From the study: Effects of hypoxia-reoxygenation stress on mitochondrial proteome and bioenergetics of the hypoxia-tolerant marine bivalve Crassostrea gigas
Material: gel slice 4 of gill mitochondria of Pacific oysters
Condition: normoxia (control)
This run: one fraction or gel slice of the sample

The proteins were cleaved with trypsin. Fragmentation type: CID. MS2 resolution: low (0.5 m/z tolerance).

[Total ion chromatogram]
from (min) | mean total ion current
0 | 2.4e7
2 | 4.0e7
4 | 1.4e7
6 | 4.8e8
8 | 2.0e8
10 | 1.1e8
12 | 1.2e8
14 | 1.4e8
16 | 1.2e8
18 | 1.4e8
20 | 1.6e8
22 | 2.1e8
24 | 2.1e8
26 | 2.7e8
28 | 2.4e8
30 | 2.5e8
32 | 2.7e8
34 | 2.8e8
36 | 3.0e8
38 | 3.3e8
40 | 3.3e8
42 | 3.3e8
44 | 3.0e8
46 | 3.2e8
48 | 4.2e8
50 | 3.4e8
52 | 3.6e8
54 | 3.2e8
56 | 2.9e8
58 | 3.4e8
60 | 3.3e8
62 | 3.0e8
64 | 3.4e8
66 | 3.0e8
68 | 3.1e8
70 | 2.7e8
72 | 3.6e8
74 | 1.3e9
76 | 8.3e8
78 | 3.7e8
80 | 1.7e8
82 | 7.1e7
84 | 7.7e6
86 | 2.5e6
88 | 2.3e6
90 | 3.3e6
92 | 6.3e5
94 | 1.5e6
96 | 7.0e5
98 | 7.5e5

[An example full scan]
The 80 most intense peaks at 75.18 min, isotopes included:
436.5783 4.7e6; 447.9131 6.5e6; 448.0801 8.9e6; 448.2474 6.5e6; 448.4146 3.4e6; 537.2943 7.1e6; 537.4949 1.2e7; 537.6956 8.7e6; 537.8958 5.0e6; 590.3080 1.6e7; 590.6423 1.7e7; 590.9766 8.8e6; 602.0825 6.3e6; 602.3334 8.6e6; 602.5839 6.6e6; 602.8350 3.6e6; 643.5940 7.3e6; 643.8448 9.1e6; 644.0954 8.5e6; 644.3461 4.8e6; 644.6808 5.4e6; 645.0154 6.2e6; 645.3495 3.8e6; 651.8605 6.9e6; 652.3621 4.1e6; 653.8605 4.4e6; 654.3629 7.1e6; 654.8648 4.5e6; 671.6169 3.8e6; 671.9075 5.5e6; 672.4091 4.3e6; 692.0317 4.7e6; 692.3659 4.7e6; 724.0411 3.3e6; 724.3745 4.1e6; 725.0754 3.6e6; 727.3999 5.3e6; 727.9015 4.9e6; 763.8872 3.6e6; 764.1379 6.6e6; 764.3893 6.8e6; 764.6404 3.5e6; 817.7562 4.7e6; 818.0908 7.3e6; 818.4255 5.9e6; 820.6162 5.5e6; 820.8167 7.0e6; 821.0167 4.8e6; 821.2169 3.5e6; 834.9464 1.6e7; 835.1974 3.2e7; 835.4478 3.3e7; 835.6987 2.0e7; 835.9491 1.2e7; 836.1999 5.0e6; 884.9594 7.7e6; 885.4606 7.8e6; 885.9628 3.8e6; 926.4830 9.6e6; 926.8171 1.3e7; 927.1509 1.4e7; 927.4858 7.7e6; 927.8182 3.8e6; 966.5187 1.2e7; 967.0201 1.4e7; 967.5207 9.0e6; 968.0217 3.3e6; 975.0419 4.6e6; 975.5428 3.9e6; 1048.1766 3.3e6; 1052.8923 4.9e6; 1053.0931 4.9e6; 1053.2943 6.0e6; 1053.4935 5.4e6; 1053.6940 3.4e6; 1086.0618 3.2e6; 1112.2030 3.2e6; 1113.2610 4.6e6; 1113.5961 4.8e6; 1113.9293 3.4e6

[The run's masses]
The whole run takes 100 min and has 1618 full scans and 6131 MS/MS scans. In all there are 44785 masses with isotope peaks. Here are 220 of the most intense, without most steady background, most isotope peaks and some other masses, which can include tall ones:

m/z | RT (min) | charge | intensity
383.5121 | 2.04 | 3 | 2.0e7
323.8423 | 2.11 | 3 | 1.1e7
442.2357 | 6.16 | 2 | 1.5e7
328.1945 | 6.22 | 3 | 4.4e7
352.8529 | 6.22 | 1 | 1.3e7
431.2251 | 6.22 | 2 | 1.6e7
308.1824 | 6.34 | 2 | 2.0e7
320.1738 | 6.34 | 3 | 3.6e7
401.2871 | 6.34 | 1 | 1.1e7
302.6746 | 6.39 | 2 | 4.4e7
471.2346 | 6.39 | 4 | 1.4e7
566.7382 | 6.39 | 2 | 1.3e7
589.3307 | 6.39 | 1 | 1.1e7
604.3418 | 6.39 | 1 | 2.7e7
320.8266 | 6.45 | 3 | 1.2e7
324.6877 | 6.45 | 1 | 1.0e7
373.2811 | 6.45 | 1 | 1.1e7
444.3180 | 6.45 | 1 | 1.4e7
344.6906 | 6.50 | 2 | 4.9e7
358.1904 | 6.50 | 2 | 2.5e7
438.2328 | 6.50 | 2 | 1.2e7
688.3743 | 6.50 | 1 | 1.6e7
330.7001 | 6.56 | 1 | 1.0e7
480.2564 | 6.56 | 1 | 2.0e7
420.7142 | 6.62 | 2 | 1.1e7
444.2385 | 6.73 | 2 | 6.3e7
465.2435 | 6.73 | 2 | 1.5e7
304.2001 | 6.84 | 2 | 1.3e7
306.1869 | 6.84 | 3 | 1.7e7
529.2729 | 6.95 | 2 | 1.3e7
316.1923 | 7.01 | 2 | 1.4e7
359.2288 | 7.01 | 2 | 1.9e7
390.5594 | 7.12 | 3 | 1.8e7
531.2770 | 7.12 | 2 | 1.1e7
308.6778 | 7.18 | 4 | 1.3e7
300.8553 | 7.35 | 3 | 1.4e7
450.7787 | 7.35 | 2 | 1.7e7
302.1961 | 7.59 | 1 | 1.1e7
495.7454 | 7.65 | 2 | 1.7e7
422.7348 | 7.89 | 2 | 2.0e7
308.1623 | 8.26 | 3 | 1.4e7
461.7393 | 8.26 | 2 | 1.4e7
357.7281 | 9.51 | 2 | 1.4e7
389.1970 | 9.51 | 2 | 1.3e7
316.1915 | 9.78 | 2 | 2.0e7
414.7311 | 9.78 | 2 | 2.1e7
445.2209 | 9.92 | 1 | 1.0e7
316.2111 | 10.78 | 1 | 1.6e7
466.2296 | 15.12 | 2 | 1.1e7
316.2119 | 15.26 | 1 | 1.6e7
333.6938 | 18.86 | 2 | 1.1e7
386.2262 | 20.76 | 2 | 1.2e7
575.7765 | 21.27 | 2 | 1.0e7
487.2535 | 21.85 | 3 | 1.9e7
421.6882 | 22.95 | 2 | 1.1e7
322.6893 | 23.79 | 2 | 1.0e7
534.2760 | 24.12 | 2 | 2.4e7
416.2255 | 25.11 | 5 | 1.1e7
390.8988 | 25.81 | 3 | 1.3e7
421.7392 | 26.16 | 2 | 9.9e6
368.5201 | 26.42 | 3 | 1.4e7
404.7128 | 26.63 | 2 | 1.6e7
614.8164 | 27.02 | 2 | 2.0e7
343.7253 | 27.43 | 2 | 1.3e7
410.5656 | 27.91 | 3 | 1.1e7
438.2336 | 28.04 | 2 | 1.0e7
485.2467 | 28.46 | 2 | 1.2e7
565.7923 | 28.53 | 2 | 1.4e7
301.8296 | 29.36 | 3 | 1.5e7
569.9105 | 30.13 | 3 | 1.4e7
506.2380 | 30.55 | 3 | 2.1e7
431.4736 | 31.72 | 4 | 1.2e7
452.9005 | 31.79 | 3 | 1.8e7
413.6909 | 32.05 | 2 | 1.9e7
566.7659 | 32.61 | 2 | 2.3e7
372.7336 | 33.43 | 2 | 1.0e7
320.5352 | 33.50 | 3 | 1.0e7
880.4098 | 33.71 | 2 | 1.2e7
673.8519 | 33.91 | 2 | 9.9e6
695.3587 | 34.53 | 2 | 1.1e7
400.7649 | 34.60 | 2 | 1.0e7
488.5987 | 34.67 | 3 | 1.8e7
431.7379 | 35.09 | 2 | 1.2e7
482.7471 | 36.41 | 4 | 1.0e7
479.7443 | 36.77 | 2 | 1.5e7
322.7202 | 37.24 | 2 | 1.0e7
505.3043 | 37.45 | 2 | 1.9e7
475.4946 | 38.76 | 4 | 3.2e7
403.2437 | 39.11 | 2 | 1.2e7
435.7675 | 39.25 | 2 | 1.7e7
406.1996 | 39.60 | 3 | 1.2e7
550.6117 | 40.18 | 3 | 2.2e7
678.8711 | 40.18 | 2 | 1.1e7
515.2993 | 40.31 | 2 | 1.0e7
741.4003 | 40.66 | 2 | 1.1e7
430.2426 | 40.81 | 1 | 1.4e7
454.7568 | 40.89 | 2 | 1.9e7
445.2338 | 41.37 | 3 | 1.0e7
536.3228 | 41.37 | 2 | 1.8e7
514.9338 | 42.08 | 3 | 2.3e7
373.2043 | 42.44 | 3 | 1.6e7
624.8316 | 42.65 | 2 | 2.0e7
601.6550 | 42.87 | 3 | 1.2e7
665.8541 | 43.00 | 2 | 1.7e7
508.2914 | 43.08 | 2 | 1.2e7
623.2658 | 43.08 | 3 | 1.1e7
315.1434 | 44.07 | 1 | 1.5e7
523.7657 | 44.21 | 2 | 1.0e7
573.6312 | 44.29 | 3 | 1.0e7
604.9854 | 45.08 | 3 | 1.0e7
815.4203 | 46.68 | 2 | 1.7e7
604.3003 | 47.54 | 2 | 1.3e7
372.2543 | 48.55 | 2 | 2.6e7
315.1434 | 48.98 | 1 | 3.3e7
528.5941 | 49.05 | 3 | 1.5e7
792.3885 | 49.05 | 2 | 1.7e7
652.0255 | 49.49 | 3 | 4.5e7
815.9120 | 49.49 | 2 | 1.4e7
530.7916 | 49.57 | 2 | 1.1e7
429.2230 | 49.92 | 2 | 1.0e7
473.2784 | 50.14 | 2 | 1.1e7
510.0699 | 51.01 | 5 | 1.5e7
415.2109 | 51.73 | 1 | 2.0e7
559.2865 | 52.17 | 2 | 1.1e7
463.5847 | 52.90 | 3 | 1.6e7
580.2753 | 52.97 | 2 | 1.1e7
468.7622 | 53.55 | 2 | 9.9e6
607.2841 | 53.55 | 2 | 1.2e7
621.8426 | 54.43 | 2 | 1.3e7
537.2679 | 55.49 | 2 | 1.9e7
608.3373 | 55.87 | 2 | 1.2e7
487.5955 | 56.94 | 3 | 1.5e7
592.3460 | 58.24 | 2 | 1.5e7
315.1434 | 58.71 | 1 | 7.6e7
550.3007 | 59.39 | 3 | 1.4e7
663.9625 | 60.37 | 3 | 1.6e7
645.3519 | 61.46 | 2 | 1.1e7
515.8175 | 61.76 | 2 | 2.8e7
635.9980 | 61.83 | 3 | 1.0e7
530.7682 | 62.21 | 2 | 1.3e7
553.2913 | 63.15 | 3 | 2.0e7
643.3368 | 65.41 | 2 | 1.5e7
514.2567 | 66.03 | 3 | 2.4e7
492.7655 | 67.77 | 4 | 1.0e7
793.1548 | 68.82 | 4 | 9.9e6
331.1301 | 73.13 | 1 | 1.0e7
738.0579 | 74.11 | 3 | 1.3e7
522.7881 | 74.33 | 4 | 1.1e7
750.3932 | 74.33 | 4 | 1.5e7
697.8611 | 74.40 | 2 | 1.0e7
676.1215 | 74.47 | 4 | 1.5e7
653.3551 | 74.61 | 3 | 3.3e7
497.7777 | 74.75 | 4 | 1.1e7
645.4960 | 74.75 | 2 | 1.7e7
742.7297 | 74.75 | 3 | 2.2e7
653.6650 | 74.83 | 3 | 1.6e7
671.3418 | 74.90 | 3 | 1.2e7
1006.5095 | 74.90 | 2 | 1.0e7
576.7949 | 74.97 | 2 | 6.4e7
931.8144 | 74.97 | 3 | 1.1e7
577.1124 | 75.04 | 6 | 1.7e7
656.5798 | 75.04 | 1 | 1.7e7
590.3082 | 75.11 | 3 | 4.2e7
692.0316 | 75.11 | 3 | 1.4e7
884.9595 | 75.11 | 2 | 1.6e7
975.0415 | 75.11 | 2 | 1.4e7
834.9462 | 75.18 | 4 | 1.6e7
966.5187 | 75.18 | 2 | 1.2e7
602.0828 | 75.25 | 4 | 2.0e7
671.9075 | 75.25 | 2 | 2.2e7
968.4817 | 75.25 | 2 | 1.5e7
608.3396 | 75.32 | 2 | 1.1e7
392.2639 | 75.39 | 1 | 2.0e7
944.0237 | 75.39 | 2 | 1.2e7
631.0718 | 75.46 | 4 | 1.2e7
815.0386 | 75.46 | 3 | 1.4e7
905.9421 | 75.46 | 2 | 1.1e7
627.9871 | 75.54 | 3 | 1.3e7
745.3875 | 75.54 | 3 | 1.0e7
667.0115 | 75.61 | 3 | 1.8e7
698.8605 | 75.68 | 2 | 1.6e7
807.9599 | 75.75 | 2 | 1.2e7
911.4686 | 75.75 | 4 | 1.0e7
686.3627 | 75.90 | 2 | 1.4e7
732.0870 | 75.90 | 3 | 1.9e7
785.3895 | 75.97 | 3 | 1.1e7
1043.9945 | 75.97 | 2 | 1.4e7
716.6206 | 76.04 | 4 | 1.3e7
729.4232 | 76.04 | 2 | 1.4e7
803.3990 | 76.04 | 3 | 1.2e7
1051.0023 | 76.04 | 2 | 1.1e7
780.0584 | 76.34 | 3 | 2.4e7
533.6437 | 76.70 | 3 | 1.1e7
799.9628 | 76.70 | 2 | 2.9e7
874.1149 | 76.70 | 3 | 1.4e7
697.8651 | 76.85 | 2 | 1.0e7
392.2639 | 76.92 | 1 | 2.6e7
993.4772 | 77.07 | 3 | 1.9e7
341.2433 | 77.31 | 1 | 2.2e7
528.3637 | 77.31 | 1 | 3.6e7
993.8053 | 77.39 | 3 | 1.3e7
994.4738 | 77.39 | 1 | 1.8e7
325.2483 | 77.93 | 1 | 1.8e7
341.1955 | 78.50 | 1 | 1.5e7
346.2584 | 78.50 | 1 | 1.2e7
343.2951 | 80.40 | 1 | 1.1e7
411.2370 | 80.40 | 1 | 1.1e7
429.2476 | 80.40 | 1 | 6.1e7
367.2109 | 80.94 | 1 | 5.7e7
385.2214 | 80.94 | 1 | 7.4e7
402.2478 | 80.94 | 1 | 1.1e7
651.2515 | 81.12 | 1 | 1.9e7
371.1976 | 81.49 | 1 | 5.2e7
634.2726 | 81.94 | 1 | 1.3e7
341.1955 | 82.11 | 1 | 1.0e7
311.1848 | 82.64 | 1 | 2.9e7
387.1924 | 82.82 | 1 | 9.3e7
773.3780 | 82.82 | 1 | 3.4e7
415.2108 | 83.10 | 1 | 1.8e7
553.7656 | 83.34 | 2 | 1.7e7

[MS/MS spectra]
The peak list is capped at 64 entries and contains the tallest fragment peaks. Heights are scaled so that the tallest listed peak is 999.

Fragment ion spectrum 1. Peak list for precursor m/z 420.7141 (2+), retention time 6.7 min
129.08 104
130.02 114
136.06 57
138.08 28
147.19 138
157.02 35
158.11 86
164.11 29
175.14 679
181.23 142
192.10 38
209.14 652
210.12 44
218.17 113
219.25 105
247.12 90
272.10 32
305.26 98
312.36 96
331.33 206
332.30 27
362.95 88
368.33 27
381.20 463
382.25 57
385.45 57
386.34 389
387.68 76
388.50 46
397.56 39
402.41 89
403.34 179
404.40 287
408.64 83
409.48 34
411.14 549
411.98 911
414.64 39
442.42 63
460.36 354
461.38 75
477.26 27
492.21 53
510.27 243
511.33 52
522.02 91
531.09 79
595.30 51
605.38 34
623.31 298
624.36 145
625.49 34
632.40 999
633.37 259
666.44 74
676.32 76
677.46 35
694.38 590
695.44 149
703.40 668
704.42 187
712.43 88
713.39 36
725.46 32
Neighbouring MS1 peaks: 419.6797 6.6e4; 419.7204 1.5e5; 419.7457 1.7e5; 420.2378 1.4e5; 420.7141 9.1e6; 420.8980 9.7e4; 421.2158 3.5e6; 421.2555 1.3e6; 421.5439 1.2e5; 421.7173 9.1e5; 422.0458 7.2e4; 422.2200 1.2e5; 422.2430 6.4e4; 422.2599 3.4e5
Rank 1: HAGDELAK
Confidence in the match: 99%
Not ruled out: none in contention
Marked peaks: 129.08 y1-H2O+; 147.19 y1+; 181.23 a2+; 209.14 b2+; 218.17 y2+; 312.36 b6++; 331.33 y3+; 381.20 b4+; 382.25 b4+ M+1; 411.98 p-H2O++; 442.42 y4-H2O+; 460.36 y4+; 461.38 y4+ M+1; 492.21 b5-H2O+; 510.27 b5+; 511.33 b5+ M+1; 595.30 a6+; 605.38 b6-H2O+; 623.31 b6+; 624.36 b6+ M+1; 632.40 y6+; 633.37 y6+ M+1; 676.32 b7-H2O+; 677.46 b7-H2O+ M+1; 694.38 b7+; 695.44 b7+ M+1; 703.40 y7+; 704.42 y7+ M+1

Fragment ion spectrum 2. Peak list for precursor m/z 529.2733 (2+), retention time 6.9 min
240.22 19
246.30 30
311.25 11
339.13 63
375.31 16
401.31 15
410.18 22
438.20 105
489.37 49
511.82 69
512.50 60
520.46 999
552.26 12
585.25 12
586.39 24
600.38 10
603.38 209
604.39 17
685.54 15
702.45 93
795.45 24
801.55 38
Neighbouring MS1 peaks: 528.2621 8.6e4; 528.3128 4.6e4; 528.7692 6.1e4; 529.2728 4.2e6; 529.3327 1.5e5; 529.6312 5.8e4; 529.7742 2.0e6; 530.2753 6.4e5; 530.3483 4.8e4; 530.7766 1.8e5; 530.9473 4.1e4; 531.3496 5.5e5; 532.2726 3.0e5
Rank 1: QQVVNNEAR
Confidence in the match: 99%
Not ruled out: none in contention
Marked peaks: 240.22 b2-NH3+; 246.30 y2+; 339.13 b3-NH3+; 375.31 y3+; 438.20 b4-NH3+; 489.37 y4+; 520.46 p-H2O++; 586.39 y5-NH3+; 603.38 y5+; 604.39 y5+ M+1; 702.45 y6+; 795.45 b7-NH3+; 801.55 y7+

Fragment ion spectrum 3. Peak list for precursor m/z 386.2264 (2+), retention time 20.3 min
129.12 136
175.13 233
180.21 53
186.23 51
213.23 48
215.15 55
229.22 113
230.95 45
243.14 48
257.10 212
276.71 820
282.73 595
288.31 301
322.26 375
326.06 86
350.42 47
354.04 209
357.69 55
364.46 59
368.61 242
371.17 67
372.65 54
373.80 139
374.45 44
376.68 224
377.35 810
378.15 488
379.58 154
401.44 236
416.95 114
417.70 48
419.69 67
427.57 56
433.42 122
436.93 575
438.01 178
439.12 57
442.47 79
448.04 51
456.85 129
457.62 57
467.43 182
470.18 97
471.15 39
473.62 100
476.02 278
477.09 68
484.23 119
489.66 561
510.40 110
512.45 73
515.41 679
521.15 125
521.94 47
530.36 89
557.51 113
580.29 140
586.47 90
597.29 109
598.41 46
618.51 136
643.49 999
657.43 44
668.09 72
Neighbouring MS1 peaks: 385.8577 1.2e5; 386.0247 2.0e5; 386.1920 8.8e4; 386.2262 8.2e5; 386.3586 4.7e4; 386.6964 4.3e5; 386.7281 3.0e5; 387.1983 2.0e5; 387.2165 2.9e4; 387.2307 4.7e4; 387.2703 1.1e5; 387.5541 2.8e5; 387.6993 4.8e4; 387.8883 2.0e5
Rank 1: GAGANILR
Confidence in the match: 99%
Not ruled out: none in contention
Marked peaks: 129.12 b2+; 175.13 y1+; 186.23 b3+; 229.22 a4+; 257.10 b4+; 288.31 y2+; 322.26 y6++; 371.17 b5+; 377.35 p-H2O++; 401.44 y3+; 484.23 b6+; 515.41 y4+; 580.29 b7-NH3+; 586.47 y5+; 597.29 b7+; 598.41 b7+ M+1; 643.49 y6+

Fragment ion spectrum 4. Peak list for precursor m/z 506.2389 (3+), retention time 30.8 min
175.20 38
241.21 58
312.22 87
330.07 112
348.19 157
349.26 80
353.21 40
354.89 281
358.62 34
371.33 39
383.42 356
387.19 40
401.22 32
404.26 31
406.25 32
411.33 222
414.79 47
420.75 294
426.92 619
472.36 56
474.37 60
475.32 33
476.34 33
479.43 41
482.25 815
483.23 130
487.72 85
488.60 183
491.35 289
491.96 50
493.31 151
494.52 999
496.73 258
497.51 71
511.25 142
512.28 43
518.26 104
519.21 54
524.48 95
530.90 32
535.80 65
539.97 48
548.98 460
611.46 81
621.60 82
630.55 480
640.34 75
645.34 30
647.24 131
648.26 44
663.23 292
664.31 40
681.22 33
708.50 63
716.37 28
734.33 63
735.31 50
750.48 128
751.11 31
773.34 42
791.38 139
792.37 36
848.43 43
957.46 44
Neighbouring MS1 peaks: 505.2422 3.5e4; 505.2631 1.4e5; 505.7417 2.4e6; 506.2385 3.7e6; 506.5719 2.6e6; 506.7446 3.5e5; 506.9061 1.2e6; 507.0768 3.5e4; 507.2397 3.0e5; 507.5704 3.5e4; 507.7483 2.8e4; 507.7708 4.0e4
Rank 1: QEYDESGPSIVHR
Confidence in the match: 99%
Not ruled out: none in contention
Marked peaks: 175.20 y1+; 241.21 b2-NH3+; 312.22 y2+; 354.89 y6++; 383.42 y7++; 404.26 b3-NH3+; 411.33 y3+; 420.75 y11+++; 426.92 y8++; 491.35 y9++; 518.26 b4-H2O+; 524.48 y4+; 548.98 y10++; 611.46 y5+; 630.55 y11++; 647.24 b5-H2O+; 708.50 y6+; 734.33 b6-H2O+; 791.38 b7-H2O+

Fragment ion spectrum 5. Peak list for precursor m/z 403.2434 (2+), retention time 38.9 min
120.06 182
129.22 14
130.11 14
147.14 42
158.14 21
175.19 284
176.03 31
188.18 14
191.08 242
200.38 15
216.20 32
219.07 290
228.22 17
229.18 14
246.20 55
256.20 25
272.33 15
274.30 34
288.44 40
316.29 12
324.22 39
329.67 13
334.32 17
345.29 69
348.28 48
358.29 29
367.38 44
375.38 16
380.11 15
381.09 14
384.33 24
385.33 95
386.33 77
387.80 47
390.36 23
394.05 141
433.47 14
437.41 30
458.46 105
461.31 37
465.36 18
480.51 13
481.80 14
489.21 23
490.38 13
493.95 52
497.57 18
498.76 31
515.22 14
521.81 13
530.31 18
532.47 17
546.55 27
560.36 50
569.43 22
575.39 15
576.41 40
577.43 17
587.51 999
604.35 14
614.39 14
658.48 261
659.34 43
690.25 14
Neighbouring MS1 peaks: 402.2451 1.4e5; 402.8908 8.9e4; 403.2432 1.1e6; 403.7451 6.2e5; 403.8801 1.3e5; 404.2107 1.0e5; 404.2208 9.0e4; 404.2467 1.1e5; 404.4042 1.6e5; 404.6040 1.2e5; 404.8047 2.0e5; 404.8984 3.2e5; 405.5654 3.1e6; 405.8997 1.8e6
Rank 1: FAELVVK
Confidence in the match: 99%
Not ruled out: none in contention
Marked peaks: 147.14 y1+; 191.08 a2+; 219.07 b2+; 246.20 y2+; 345.29 y3+; 348.28 b3+; 394.05 p-H2O++; 458.46 y4+; 461.31 b4+; 560.36 b5+; 569.43 y5-H2O+; 587.51 y5+; 658.48 y6+

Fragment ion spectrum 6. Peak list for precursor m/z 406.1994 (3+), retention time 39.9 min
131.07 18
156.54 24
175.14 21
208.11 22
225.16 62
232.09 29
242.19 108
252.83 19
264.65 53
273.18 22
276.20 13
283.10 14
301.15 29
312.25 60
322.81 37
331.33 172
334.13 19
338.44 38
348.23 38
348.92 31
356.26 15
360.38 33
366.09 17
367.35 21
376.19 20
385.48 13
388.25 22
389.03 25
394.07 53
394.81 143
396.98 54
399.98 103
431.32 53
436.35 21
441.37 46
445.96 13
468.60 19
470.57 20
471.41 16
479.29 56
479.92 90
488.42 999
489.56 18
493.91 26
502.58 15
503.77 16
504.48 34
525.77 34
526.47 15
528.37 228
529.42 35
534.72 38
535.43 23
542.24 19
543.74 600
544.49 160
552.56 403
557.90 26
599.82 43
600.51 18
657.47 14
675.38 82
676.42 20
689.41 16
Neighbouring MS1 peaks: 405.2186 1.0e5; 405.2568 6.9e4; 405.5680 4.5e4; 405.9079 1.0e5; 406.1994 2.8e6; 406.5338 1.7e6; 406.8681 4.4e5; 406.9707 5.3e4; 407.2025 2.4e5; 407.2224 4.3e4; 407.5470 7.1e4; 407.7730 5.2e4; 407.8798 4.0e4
Rank 1: IQNWFSEHR
Confidence in the match: 99%
Not ruled out: none in contention
Marked peaks: 175.14 y1+; 225.16 b2-NH3+; 242.19 b2+; 264.65 y4++; 312.25 y2+; 431.32 y6++; 441.37 y3+; 488.42 y7++; 528.37 y4+; 529.42 y4+ M+1; 552.56 y8++; 675.38 y5+; 676.42 y5+ M+1; 689.41 b5+

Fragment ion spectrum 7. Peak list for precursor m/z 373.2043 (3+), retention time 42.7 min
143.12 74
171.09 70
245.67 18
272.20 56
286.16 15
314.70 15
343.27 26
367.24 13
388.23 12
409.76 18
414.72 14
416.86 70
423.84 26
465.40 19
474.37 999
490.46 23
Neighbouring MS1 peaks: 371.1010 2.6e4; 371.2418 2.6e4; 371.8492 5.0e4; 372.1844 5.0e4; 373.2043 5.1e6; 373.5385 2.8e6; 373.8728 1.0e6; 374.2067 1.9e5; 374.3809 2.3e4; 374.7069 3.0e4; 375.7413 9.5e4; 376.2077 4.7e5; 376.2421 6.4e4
Rank 1: GLDVDKFAPR
Confidence in the match: 99%
Not ruled out: none in contention
Marked peaks: 143.12 a2+; 171.09 b2+; 272.20 y2+; 343.27 y3+; 416.86 y7++; 423.84 b8++; 474.37 y8++; 490.46 y4+

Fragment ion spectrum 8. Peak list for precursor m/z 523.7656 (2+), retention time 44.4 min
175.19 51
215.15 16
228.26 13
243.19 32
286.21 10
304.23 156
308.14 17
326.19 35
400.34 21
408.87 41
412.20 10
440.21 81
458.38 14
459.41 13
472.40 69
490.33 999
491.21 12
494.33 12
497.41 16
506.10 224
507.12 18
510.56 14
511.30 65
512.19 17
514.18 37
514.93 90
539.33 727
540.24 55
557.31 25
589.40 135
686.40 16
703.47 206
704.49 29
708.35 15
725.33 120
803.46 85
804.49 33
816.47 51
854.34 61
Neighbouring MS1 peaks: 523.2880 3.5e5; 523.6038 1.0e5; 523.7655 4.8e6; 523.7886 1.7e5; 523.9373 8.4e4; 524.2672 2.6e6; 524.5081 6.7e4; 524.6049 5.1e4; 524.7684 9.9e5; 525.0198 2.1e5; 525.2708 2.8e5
Rank 1: ETINVWER
Confidence in the match: 99%
Not ruled out: none in contention
Marked peaks: 175.19 y1+; 304.23 y2+; 326.19 b3-H2O+; 408.87 y6++; 440.21 b4-H2O+; 472.40 y3-H2O+; 490.33 y3+; 491.21 y3+ M+1; 514.93 p-H2O++; 539.33 b5-H2O+; 557.31 b5+; 589.40 y4+; 703.47 y5+; 704.49 y5+ M+1; 725.33 b6-H2O+; 816.47 y6+; 854.34 b7-H2O+

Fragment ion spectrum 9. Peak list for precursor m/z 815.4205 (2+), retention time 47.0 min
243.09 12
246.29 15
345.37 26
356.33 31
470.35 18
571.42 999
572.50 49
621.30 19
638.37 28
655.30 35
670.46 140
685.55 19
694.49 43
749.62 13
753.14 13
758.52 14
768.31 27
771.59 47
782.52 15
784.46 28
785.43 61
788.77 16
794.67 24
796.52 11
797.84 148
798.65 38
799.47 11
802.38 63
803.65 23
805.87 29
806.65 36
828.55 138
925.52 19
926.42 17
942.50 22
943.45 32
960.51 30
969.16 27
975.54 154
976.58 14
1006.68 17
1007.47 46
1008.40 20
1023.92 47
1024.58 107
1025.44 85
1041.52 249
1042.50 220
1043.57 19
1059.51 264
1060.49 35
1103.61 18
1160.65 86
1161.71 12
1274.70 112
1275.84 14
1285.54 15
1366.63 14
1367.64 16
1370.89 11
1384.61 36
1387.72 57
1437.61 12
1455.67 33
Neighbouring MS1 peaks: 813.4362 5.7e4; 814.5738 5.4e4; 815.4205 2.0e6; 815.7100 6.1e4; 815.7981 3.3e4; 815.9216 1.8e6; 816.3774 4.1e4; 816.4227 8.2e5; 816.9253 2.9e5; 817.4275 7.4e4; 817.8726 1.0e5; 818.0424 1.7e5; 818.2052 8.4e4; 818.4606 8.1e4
Rank 1: NQLNGQFGTVPEVAR
Confidence in the match: 99%
Not ruled out: none in contention
Marked peaks: 345.37 y3+; 356.33 b3+; 571.42 y5+; 572.50 y5+ M+1; 638.37 b6-NH3+; 655.30 b6+; 670.46 y6+; 694.49 y13++; 771.59 y7+; 784.46 b7-H2O+; 785.43 b7-NH3+; 802.38 b7+; 806.65 p-H2O++; 828.55 y8+; 942.50 b9-H2O+; 943.45 b9-NH3+; 960.51 b9+; 975.54 y9+; 976.58 y9+ M+1; 1041.52 b10-H2O+; 1059.51 b10+; 1060.49 b10+ M+1; 1160.65 y11+; 1161.71 y11+ M+1; 1274.70 y12+; 1275.84 y12+ M+1; 1384.61 b13+; 1387.72 y13+; 1455.67 b14+

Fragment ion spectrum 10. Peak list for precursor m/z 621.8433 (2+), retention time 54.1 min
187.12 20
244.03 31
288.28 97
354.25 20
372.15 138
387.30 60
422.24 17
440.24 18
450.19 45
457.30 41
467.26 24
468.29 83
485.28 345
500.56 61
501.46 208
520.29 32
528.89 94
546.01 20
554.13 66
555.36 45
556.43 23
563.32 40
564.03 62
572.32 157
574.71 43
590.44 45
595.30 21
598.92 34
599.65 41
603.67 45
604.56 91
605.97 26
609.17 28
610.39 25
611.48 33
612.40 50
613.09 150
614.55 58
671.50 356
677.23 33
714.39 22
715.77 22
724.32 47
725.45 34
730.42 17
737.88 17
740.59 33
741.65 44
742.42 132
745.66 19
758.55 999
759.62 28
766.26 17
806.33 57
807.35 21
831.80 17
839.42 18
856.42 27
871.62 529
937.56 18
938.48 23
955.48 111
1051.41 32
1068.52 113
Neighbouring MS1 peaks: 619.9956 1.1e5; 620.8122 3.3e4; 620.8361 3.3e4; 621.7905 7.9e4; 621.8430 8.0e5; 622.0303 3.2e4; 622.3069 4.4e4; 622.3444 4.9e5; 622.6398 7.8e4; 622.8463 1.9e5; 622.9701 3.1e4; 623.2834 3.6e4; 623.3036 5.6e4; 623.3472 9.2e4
Rank 1: DAGQISGLNVLR
Confidence in the match: 99%
Not ruled out: none in contention
Marked peaks: 187.12 b2+; 244.03 b3+; 288.28 y2+; 354.25 b4-H2O+; 372.15 b4+; 387.30 y3+; 457.30 a5+; 467.26 b5-H2O+; 468.29 b5-NH3+; 485.28 b5+; 501.46 y4+; 528.89 y10++; 572.32 b6+; 612.40 b7-NH3+; 613.09 p-H2O++; 614.55 y5+; 671.50 y6+; 714.39 a8+; 724.32 b8-H2O+; 740.59 y7-H2O+; 742.42 b8+; 758.55 y7+; 759.62 y7+ M+1; 839.42 b9-NH3+; 856.42 b9+; 871.62 y8+; 937.56 b10-H2O+; 938.48 b10-NH3+; 955.48 b10+; 1068.52 b11+

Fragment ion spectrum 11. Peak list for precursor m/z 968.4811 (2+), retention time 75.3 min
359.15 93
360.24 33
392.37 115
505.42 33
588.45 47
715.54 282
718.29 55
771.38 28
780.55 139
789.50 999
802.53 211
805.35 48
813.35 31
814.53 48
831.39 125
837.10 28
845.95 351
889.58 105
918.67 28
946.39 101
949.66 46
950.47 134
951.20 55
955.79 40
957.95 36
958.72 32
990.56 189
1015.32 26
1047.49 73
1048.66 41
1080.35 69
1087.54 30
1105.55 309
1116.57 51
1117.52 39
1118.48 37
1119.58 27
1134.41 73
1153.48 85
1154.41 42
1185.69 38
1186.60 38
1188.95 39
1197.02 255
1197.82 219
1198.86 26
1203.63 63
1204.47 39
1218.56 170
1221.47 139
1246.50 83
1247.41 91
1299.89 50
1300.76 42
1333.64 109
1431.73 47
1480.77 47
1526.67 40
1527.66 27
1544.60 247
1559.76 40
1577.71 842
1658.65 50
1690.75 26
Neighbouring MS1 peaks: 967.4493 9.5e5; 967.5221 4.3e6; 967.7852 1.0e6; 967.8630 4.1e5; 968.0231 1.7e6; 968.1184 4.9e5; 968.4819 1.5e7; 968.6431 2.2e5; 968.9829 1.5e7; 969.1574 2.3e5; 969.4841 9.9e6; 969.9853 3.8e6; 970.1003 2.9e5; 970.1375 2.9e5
Rank 1: MNIPFDLDTSSPLINMK
Confidence in the match: 99%
Not ruled out: none in contention
Marked peaks: 359.15 b3+; 360.24 b3+ M+1; 392.37 y3+; 505.42 y4+; 715.54 y6+; 718.29 b6+; 780.55 y14-H2O++; 789.50 y14++; 802.53 y7+; 813.35 b7-H2O+; 814.53 b7-NH3+; 831.39 b7+; 845.95 y15++; 889.58 y8+; 946.39 b8+; 990.56 y9+; 1047.49 b9+; 1048.66 b9+ M+1; 1087.54 y10-H2O+; 1105.55 y10+; 1116.57 b10-H2O+; 1134.41 b10+; 1203.63 b11-H2O+; 1218.56 y11+; 1221.47 b11+; 1333.64 y12+; 1431.73 b13+; 1480.77 y13+; 1526.67 b14-H2O+; 1544.60 b14+; 1559.76 y14-H2O+; 1577.71 y14+; 1658.65 b15+; 1690.75 y15+

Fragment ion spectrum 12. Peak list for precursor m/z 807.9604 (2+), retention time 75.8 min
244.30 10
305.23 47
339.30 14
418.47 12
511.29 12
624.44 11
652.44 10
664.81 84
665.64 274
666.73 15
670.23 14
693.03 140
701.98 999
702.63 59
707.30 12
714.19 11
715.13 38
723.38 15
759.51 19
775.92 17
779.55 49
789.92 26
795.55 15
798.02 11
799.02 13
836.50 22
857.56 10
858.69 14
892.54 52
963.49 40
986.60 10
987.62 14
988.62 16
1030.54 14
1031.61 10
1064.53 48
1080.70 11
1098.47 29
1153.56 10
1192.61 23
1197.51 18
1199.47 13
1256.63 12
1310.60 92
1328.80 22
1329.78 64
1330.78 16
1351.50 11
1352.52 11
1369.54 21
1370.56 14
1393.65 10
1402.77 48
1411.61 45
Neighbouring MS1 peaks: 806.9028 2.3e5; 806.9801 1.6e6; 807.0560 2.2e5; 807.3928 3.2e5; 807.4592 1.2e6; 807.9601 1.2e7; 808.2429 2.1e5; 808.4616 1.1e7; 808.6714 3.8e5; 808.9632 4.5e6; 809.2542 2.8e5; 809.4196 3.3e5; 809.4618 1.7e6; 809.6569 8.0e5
Rank 1: LVPLQTALDM(+15.99)VLTGK
Confidence in the match: 99%
Not ruled out: none in contention
Marked peaks: 305.23 y3+; 693.03 y13-H2O++; 701.98 y13++; 779.55 y7+; 836.50 b8+; 892.54 y8+; 963.49 y9+; 1064.53 y10+; 1098.47 b10+; 1192.61 y11+; 1310.60 b12+; 1402.77 y13+; 1411.61 b13+

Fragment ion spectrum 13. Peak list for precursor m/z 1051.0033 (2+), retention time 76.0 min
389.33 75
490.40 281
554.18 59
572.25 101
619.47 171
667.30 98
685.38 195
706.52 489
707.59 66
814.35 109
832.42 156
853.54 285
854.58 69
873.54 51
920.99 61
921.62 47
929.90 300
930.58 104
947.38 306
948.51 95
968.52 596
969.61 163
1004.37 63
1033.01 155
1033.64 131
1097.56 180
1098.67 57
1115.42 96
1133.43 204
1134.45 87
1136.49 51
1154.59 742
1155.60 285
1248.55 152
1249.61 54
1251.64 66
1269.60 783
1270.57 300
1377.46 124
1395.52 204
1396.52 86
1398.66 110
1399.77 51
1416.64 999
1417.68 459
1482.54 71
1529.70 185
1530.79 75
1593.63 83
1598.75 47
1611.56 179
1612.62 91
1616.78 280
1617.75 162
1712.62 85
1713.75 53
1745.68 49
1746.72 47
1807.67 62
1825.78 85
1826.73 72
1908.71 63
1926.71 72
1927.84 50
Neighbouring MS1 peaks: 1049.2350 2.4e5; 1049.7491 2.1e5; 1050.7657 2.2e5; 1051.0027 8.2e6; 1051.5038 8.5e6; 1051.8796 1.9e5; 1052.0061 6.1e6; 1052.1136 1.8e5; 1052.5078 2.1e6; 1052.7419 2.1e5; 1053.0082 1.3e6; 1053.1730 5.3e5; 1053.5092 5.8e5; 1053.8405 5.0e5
Rank 1: IEIESLFDGEDFSETLTR
Confidence in the match: 99%
Not ruled out: none in contention
Marked peaks: 389.33 y3+; 490.40 y4+; 554.18 b5-H2O+; 572.25 b5+; 619.47 y5+; 667.30 b6-H2O+; 685.38 b6+; 706.52 y6+; 707.59 y6+ M+1; 814.35 b7-H2O+; 832.42 b7+; 853.54 y7+; 854.58 y7+ M+1; 873.54 y15++; 920.99 y16-H2O++; 929.90 y16++; 947.38 b8+; 948.51 b8+ M+1; 968.52 y8+; 969.61 y8+ M+1; 1004.37 b9+; 1097.56 y9+; 1098.67 y9+ M+1; 1133.43 b10+; 1134.45 b10+ M+1; 1136.49 y10-H2O+; 1154.59 y10+; 1155.60 y10+ M+1; 1248.55 b11+; 1249.61 b11+ M+1; 1251.64 y11-H2O+; 1269.60 y11+; 1270.57 y11+ M+1; 1395.52 b12+; 1396.52 b12+ M+1; 1398.66 y12-H2O+; 1399.77 y12-H2O+ M+1; 1416.64 y12+; 1417.68 y12+ M+1; 1482.54 b13+; 1529.70 y13+; 1530.79 y13+ M+1; 1593.63 b14-H2O+; 1598.75 y14-H2O+; 1616.78 y14+; 1617.75 y14+ M+1; 1745.68 y15+; 1746.72 y15+ M+1; 1825.78 b16+; 1826.73 b16+ M+1

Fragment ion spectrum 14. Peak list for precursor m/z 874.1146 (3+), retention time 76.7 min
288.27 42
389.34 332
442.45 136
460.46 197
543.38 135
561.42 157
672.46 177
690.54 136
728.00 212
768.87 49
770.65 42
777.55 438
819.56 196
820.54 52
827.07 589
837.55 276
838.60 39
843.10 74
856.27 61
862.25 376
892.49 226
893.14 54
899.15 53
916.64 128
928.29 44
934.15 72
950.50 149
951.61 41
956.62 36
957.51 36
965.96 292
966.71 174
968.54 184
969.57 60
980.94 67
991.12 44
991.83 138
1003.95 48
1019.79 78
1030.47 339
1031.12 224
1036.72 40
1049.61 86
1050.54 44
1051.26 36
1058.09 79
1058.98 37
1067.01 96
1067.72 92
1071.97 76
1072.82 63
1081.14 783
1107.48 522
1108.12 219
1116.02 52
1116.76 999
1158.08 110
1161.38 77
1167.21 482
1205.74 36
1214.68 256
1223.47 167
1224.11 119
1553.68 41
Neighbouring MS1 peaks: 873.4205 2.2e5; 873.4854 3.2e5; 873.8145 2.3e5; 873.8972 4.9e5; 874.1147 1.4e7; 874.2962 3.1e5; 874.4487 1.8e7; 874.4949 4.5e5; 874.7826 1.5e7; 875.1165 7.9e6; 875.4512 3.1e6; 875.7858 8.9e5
Rank 1: VEANADDQIAKDLAVVMFETATLR
Confidence in the match: 99%
Not ruled out: none in contention
Marked peaks: 288.27 y2+; 389.34 y3+; 460.46 y4+; 543.38 y5-H2O+; 561.42 y5+; 672.46 y6-H2O+; 690.54 y6+; 728.00 b14++; 777.55 b15++; 819.56 y7-H2O+; 827.07 b16++; 837.55 y7+; 838.60 y7+ M+1; 892.49 b17++; 950.50 y8-H2O+; 956.62 b9+; 965.96 b18++; 968.54 y8+; 969.57 y8+ M+1; 1030.47 b19++; 1049.61 y9-H2O+; 1050.54 y9-H2O+ M+1; 1067.72 y9+; 1081.14 b20++; 1116.76 b21++; 1158.08 b22-H2O++; 1161.38 y21++; 1167.21 b22++; 1214.68 b23-H2O++; 1223.47 b23++

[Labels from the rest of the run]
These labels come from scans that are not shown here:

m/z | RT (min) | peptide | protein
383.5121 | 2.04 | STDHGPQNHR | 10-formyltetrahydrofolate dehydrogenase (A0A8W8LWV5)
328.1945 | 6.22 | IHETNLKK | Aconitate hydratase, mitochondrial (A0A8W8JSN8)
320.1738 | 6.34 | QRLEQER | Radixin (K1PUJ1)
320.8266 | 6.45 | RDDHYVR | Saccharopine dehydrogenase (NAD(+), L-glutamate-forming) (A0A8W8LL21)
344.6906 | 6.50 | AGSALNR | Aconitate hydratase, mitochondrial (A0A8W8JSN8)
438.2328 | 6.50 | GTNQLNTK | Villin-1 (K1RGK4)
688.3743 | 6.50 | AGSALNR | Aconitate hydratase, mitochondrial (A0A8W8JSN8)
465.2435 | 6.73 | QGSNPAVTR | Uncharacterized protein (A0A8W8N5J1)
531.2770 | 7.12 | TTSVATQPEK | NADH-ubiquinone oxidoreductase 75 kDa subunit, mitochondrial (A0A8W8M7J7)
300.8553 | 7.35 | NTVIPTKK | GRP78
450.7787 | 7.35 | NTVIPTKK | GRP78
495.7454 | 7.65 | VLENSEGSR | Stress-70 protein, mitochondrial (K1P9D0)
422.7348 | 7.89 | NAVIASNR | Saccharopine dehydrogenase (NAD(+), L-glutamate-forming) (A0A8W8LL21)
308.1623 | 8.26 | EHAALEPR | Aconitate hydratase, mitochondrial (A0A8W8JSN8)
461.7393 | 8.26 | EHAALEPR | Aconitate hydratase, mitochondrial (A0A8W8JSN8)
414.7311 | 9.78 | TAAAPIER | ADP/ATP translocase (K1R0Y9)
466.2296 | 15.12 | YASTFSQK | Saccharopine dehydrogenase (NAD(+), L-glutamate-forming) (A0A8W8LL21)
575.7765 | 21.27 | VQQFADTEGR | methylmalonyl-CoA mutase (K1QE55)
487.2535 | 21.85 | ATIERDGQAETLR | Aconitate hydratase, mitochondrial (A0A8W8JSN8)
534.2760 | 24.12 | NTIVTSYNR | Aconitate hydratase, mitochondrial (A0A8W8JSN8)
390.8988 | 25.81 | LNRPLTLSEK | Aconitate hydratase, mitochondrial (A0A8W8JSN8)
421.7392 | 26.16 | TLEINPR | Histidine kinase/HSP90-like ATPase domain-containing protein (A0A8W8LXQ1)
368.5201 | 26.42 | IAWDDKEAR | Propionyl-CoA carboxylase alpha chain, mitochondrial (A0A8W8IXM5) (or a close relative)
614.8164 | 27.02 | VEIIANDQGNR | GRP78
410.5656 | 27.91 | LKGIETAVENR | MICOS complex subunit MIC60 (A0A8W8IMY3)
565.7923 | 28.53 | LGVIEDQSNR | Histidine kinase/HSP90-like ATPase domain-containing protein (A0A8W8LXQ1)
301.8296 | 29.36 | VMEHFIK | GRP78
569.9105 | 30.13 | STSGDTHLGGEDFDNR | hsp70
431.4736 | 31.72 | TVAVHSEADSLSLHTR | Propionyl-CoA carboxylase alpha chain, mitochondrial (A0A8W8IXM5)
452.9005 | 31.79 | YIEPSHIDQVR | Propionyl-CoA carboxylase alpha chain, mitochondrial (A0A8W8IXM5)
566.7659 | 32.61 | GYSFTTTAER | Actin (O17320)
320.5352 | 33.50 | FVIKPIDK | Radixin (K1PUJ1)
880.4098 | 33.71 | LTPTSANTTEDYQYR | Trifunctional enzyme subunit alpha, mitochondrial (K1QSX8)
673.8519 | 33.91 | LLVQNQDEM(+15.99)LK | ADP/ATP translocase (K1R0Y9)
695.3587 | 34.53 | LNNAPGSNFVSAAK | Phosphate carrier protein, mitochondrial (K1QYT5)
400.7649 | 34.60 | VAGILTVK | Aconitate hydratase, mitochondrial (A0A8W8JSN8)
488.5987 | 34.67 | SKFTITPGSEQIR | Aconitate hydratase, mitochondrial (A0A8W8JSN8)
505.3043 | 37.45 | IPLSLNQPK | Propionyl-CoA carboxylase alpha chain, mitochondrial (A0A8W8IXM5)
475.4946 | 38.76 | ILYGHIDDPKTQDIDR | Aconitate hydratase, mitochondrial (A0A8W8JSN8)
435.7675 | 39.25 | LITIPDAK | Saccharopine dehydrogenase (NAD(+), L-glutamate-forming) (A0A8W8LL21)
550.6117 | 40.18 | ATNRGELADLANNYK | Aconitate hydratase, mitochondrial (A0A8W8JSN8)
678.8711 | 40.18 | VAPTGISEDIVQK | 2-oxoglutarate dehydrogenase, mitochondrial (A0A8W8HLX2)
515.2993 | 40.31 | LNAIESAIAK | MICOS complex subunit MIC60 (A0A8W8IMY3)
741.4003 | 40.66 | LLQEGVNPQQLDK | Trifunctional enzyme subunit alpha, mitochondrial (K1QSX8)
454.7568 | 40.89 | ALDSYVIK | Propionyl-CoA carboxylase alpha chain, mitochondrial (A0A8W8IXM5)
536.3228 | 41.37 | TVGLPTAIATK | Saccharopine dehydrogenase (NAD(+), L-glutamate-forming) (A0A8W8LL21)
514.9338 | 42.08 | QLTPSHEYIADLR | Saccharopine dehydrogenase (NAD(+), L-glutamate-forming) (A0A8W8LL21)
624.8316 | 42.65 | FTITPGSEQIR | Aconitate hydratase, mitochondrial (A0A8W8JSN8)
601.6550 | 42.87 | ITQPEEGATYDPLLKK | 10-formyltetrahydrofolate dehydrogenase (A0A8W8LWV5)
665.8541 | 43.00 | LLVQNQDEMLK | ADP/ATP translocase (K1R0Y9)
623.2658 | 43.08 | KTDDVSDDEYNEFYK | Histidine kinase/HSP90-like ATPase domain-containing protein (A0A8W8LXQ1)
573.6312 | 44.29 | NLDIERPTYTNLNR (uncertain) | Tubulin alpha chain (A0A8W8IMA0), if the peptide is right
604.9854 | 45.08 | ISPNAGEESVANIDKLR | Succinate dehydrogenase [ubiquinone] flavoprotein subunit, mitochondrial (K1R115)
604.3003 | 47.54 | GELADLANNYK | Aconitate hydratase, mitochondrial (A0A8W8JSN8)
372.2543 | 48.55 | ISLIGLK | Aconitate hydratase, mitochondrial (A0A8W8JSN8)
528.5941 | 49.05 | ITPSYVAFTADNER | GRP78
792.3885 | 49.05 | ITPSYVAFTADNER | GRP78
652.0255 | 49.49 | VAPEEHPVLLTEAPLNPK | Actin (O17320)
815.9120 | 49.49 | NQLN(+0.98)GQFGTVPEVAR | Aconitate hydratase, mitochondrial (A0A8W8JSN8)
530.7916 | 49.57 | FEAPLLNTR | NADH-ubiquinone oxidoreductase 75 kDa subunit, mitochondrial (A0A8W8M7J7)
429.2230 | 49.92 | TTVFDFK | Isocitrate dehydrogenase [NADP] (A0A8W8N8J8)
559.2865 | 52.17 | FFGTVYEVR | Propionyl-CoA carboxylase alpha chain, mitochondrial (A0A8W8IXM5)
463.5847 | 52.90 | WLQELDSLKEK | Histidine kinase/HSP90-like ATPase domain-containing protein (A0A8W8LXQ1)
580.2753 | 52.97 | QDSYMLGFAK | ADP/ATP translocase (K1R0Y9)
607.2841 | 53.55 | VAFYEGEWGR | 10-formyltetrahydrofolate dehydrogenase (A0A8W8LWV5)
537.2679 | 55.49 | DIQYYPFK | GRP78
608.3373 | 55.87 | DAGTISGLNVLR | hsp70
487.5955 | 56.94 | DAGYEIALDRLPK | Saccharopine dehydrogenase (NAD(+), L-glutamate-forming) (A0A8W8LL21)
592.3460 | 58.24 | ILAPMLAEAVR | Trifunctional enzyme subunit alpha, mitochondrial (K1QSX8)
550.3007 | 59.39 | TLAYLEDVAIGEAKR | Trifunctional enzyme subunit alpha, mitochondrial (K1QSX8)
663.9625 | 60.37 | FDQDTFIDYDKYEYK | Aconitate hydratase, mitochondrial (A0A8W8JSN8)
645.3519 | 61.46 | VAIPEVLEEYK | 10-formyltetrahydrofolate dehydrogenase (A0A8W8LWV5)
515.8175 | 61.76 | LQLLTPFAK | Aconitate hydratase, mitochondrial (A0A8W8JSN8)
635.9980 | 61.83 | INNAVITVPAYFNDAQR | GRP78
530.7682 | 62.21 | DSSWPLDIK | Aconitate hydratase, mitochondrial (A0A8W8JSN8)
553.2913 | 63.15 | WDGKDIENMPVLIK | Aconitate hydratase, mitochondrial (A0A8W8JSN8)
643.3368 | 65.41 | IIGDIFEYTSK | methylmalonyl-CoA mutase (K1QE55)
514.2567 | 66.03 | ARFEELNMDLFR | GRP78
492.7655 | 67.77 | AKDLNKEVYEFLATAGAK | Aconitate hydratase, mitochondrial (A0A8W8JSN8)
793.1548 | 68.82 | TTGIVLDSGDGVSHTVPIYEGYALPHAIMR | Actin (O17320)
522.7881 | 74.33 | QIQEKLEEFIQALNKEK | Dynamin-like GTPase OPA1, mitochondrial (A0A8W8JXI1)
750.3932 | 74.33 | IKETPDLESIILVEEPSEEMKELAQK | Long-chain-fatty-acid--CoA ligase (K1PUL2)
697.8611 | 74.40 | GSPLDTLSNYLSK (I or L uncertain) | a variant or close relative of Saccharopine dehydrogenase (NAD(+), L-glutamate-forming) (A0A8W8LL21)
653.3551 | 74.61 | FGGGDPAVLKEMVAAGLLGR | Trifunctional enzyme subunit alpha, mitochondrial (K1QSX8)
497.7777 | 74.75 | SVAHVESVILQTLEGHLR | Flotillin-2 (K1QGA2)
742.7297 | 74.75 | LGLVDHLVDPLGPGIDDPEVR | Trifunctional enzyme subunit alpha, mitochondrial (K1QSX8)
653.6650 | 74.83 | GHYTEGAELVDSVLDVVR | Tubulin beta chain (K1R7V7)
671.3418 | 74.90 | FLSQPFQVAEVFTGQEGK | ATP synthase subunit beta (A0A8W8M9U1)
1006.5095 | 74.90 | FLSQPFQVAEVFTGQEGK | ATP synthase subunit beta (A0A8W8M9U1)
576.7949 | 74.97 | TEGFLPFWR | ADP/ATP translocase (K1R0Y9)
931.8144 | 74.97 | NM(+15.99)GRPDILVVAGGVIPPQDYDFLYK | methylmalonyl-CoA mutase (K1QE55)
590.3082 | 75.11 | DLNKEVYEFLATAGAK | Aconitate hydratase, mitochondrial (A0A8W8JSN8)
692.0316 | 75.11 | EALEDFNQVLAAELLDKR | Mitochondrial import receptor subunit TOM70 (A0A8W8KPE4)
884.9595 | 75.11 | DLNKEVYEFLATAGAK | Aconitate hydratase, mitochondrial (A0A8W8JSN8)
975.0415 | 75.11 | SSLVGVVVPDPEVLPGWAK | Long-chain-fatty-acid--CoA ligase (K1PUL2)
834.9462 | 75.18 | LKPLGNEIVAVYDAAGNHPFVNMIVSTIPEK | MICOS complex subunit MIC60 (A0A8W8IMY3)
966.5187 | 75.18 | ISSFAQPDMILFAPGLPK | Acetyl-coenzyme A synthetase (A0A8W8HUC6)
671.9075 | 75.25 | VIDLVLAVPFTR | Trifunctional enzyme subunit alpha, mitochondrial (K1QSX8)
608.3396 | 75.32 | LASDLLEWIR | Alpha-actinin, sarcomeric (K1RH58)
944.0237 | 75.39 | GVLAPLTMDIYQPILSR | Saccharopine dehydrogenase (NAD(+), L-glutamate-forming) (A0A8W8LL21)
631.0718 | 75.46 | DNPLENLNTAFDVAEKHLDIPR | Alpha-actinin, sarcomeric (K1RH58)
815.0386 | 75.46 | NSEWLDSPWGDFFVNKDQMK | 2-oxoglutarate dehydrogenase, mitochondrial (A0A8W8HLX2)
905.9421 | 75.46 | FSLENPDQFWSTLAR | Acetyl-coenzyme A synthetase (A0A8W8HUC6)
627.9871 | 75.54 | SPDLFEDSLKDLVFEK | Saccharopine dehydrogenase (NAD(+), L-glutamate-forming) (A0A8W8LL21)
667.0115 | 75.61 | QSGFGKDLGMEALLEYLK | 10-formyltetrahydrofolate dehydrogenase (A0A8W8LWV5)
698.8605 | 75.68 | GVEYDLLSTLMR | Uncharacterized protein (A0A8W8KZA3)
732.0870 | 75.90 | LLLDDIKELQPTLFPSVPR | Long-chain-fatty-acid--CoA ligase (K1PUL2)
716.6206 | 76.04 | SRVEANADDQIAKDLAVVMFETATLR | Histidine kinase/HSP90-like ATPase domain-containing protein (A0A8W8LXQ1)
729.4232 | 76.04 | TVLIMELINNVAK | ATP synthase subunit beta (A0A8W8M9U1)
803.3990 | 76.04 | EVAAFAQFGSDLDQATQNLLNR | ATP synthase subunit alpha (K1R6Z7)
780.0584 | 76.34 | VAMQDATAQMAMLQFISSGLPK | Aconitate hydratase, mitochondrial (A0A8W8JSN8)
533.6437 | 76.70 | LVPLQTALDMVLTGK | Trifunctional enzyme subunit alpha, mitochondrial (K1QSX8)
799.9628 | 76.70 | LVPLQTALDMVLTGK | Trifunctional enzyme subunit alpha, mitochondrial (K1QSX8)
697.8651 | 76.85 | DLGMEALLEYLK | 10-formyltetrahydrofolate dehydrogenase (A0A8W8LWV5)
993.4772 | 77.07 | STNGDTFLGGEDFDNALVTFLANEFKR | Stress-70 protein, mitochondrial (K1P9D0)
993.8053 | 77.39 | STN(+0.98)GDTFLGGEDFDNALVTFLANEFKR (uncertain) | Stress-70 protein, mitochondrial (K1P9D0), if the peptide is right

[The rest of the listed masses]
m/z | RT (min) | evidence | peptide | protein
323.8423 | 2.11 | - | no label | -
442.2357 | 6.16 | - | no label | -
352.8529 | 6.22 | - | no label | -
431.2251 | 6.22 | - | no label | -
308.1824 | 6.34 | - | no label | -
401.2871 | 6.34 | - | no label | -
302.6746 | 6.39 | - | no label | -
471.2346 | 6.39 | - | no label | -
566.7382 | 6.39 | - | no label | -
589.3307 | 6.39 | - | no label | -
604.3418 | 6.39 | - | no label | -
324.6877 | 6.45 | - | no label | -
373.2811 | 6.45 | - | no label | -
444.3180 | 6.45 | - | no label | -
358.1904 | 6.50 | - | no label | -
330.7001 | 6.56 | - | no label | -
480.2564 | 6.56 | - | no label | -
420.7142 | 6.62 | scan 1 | HAGDELAK | COX1
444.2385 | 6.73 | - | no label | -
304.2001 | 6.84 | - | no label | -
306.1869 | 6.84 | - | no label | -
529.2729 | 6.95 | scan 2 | QQVVNNEAR | Dynamin-like GTPase OPA1, mitochondrial (A0A8W8JXI1)
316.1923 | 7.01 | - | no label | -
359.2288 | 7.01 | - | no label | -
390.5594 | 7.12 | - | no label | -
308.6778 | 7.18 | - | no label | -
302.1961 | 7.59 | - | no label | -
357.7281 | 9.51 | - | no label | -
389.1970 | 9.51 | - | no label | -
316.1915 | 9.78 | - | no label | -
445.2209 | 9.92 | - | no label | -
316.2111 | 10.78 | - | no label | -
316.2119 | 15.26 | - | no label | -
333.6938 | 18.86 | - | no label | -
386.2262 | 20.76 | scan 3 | GAGANILR | ADP/ATP translocase (K1R0Y9)
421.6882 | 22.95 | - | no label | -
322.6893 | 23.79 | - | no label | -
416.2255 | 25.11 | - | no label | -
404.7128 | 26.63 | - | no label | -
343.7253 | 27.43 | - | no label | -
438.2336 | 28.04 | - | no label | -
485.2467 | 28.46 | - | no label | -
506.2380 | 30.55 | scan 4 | QEYDESGPSIVHR | Actin (O17320)
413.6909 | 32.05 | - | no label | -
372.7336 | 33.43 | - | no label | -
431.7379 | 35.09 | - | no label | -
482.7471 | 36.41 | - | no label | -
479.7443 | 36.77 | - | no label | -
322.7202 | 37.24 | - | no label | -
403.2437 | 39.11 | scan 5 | FAELVVK | 10-formyltetrahydrofolate dehydrogenase (A0A8W8LWV5)
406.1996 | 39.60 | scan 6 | IQNWFSEHR | Radixin (K1PUJ1)
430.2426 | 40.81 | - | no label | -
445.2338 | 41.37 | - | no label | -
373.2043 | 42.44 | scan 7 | GLDVDKFAPR | methylmalonyl-CoA mutase (K1QE55)
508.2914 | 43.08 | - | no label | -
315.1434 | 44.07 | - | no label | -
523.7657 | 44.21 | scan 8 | ETINVWER | Saccharopine dehydrogenase (NAD(+), L-glutamate-forming) (A0A8W8LL21)
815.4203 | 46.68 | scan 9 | NQLNGQFGTVPEVAR | Aconitate hydratase, mitochondrial (A0A8W8JSN8)
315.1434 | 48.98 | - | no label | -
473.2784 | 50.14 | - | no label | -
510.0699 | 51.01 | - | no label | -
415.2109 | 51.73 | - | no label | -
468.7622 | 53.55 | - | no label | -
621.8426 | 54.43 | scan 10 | DAGQISGLNVLR | Stress-70 protein, mitochondrial (K1P9D0)
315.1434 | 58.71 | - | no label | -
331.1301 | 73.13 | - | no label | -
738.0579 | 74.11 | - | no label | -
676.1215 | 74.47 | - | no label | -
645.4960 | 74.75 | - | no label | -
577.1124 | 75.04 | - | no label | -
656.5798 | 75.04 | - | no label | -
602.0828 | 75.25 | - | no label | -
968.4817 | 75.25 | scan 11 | MNIPFDLDTSSPLINMK | Propionyl-CoA carboxylase alpha chain, mitochondrial (A0A8W8IXM5)
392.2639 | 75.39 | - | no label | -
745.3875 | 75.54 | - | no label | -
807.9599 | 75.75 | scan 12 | LVPLQTALDM(+15.99)VLTGK | Trifunctional enzyme subunit alpha, mitochondrial (K1QSX8)
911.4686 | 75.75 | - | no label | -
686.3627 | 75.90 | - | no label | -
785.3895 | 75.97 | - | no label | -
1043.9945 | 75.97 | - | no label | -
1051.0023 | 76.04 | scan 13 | IEIESLFDGEDFSETLTR | GRP78
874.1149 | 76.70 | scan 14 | VEANADDQIAKDLAVVMFETATLR | Histidine kinase/HSP90-like ATPase domain-containing protein (A0A8W8LXQ1)
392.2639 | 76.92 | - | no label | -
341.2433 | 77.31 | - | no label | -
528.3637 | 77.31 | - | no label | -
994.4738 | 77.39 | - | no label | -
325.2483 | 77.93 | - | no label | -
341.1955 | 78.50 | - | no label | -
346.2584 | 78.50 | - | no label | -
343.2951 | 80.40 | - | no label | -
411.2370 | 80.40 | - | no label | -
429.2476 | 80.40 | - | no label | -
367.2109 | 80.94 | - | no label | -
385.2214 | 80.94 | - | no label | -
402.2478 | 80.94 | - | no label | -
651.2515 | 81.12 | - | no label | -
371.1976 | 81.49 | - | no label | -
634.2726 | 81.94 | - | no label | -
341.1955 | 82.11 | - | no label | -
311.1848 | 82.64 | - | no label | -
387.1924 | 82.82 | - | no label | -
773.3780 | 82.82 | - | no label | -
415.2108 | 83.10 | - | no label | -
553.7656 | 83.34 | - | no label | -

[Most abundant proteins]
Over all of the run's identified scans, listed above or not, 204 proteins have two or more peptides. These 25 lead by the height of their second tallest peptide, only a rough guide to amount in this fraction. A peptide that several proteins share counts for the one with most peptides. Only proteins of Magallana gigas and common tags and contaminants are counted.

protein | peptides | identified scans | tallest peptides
Aconitate hydratase, mitochondrial (A0A8W8JSN8, Magallana gigas) | 43 | 101 | 4.9e7 4.4e7 4.2e7
Endoplasmic reticulum chaperone BIP (GRP78, Q75W49, Magallana gigas) | 46 | 118 | 5.6e7 3.8e7 2.4e7
Radixin (CGI_10017309, K1PUJ1, Magallana gigas) | 42 | 80 | 3.6e7 3.2e7 2.2e7
Trifunctional enzyme subunit alpha, mitochondrial (CGI_10023439, K1QSX8, Magallana gigas) | 34 | 71 | 3.3e7 2.9e7 2.2e7
Actin (O17320, Magallana gigas) | 26 | 71 | 4.5e7 2.3e7 2.1e7
ADP/ATP translocase (CGI_10025401, K1R0Y9, Magallana gigas) | 17 | 48 | 6.4e7 2.1e7 1.7e7
Saccharopine dehydrogenase (NAD(+), L-glutamate-forming) (A0A8W8LL21, Magallana gigas) | 52 | 92 | 2.3e7 2.0e7 2.0e7
Propionyl-CoA carboxylase alpha chain, mitochondrial (A0A8W8IXM5, Magallana gigas) | 37 | 79 | 1.9e7 1.9e7 1.8e7
10-formyltetrahydrofolate dehydrogenase (A0A8W8LWV5, Magallana gigas) | 33 | 67 | 2.0e7 1.8e7 1.2e7
Stress-70 protein, mitochondrial (CGI_10016162, K1P9D0, Magallana gigas) | 29 | 52 | 1.9e7 1.7e7 1.3e7
methylmalonyl-CoA mutase (CGI_10009501, K1QE55, Magallana gigas) | 36 | 76 | 1.6e7 1.5e7 1.1e7
Histidine kinase/HSP90-like ATPase domain-containing protein (A0A8W8LXQ1, Magallana gigas) | 41 | 70 | 1.6e7 1.5e7 1.4e7
Long-chain-fatty-acid--CoA ligase (CGI_10007209, K1PUL2, Magallana gigas) | 23 | 29 | 1.9e7 1.5e7 1.4e7
71kDa heat shock connate protein (hsp70, Q9XZJ2, Magallana gigas) | 23 | 53 | 1.4e7 1.2e7 8.7e6
Alpha-actinin, sarcomeric (CGI_10003110, K1RH58, Magallana gigas) | 29 | 43 | 1.9e7 1.2e7 1.1e7
ATP synthase subunit beta (A0A8W8M9U1, Magallana gigas) | 19 | 34 | 1.4e7 1.2e7 8.6e6
MICOS complex subunit MIC60 (A0A8W8IMY3, Magallana gigas) | 43 | 69 | 1.6e7 1.1e7 1.0e7
2-oxoglutarate dehydrogenase, mitochondrial (A0A8W8HLX2, Magallana gigas) | 30 | 55 | 1.4e7 1.1e7 9.6e6
NADH-ubiquinone oxidoreductase 75 kDa subunit, mitochondrial (A0A8W8M7J7, Magallana gigas) | 31 | 53 | 1.2e7 1.1e7 1.1e7
Dynamin-like GTPase OPA1, mitochondrial (A0A8W8JXI1, Magallana gigas) | 30 | 40 | 1.3e7 1.1e7 7.3e6
Acetyl-coenzyme A synthetase (A0A8W8HUC6, Magallana gigas) | 16 | 23 | 1.2e7 1.1e7 9.3e6
Isocitrate dehydrogenase [NADP] (A0A8W8N8J8, Magallana gigas) | 19 | 39 | 1.0e7 9.4e6 8.3e6
Paramyosin (CGI_10001653, K1QTC1, Magallana gigas) | 45 | 64 | 9.6e6 9.3e6 8.8e6
Tubulin alpha chain (A0A8W8IMA0, Magallana gigas) | 12 | 27 | 1.0e7 9.3e6 8.2e6
Tubulin beta chain (CGI_10012330, K1R7V7, Magallana gigas) | 18 | 39 | 1.6e7 9.2e6 8.0e6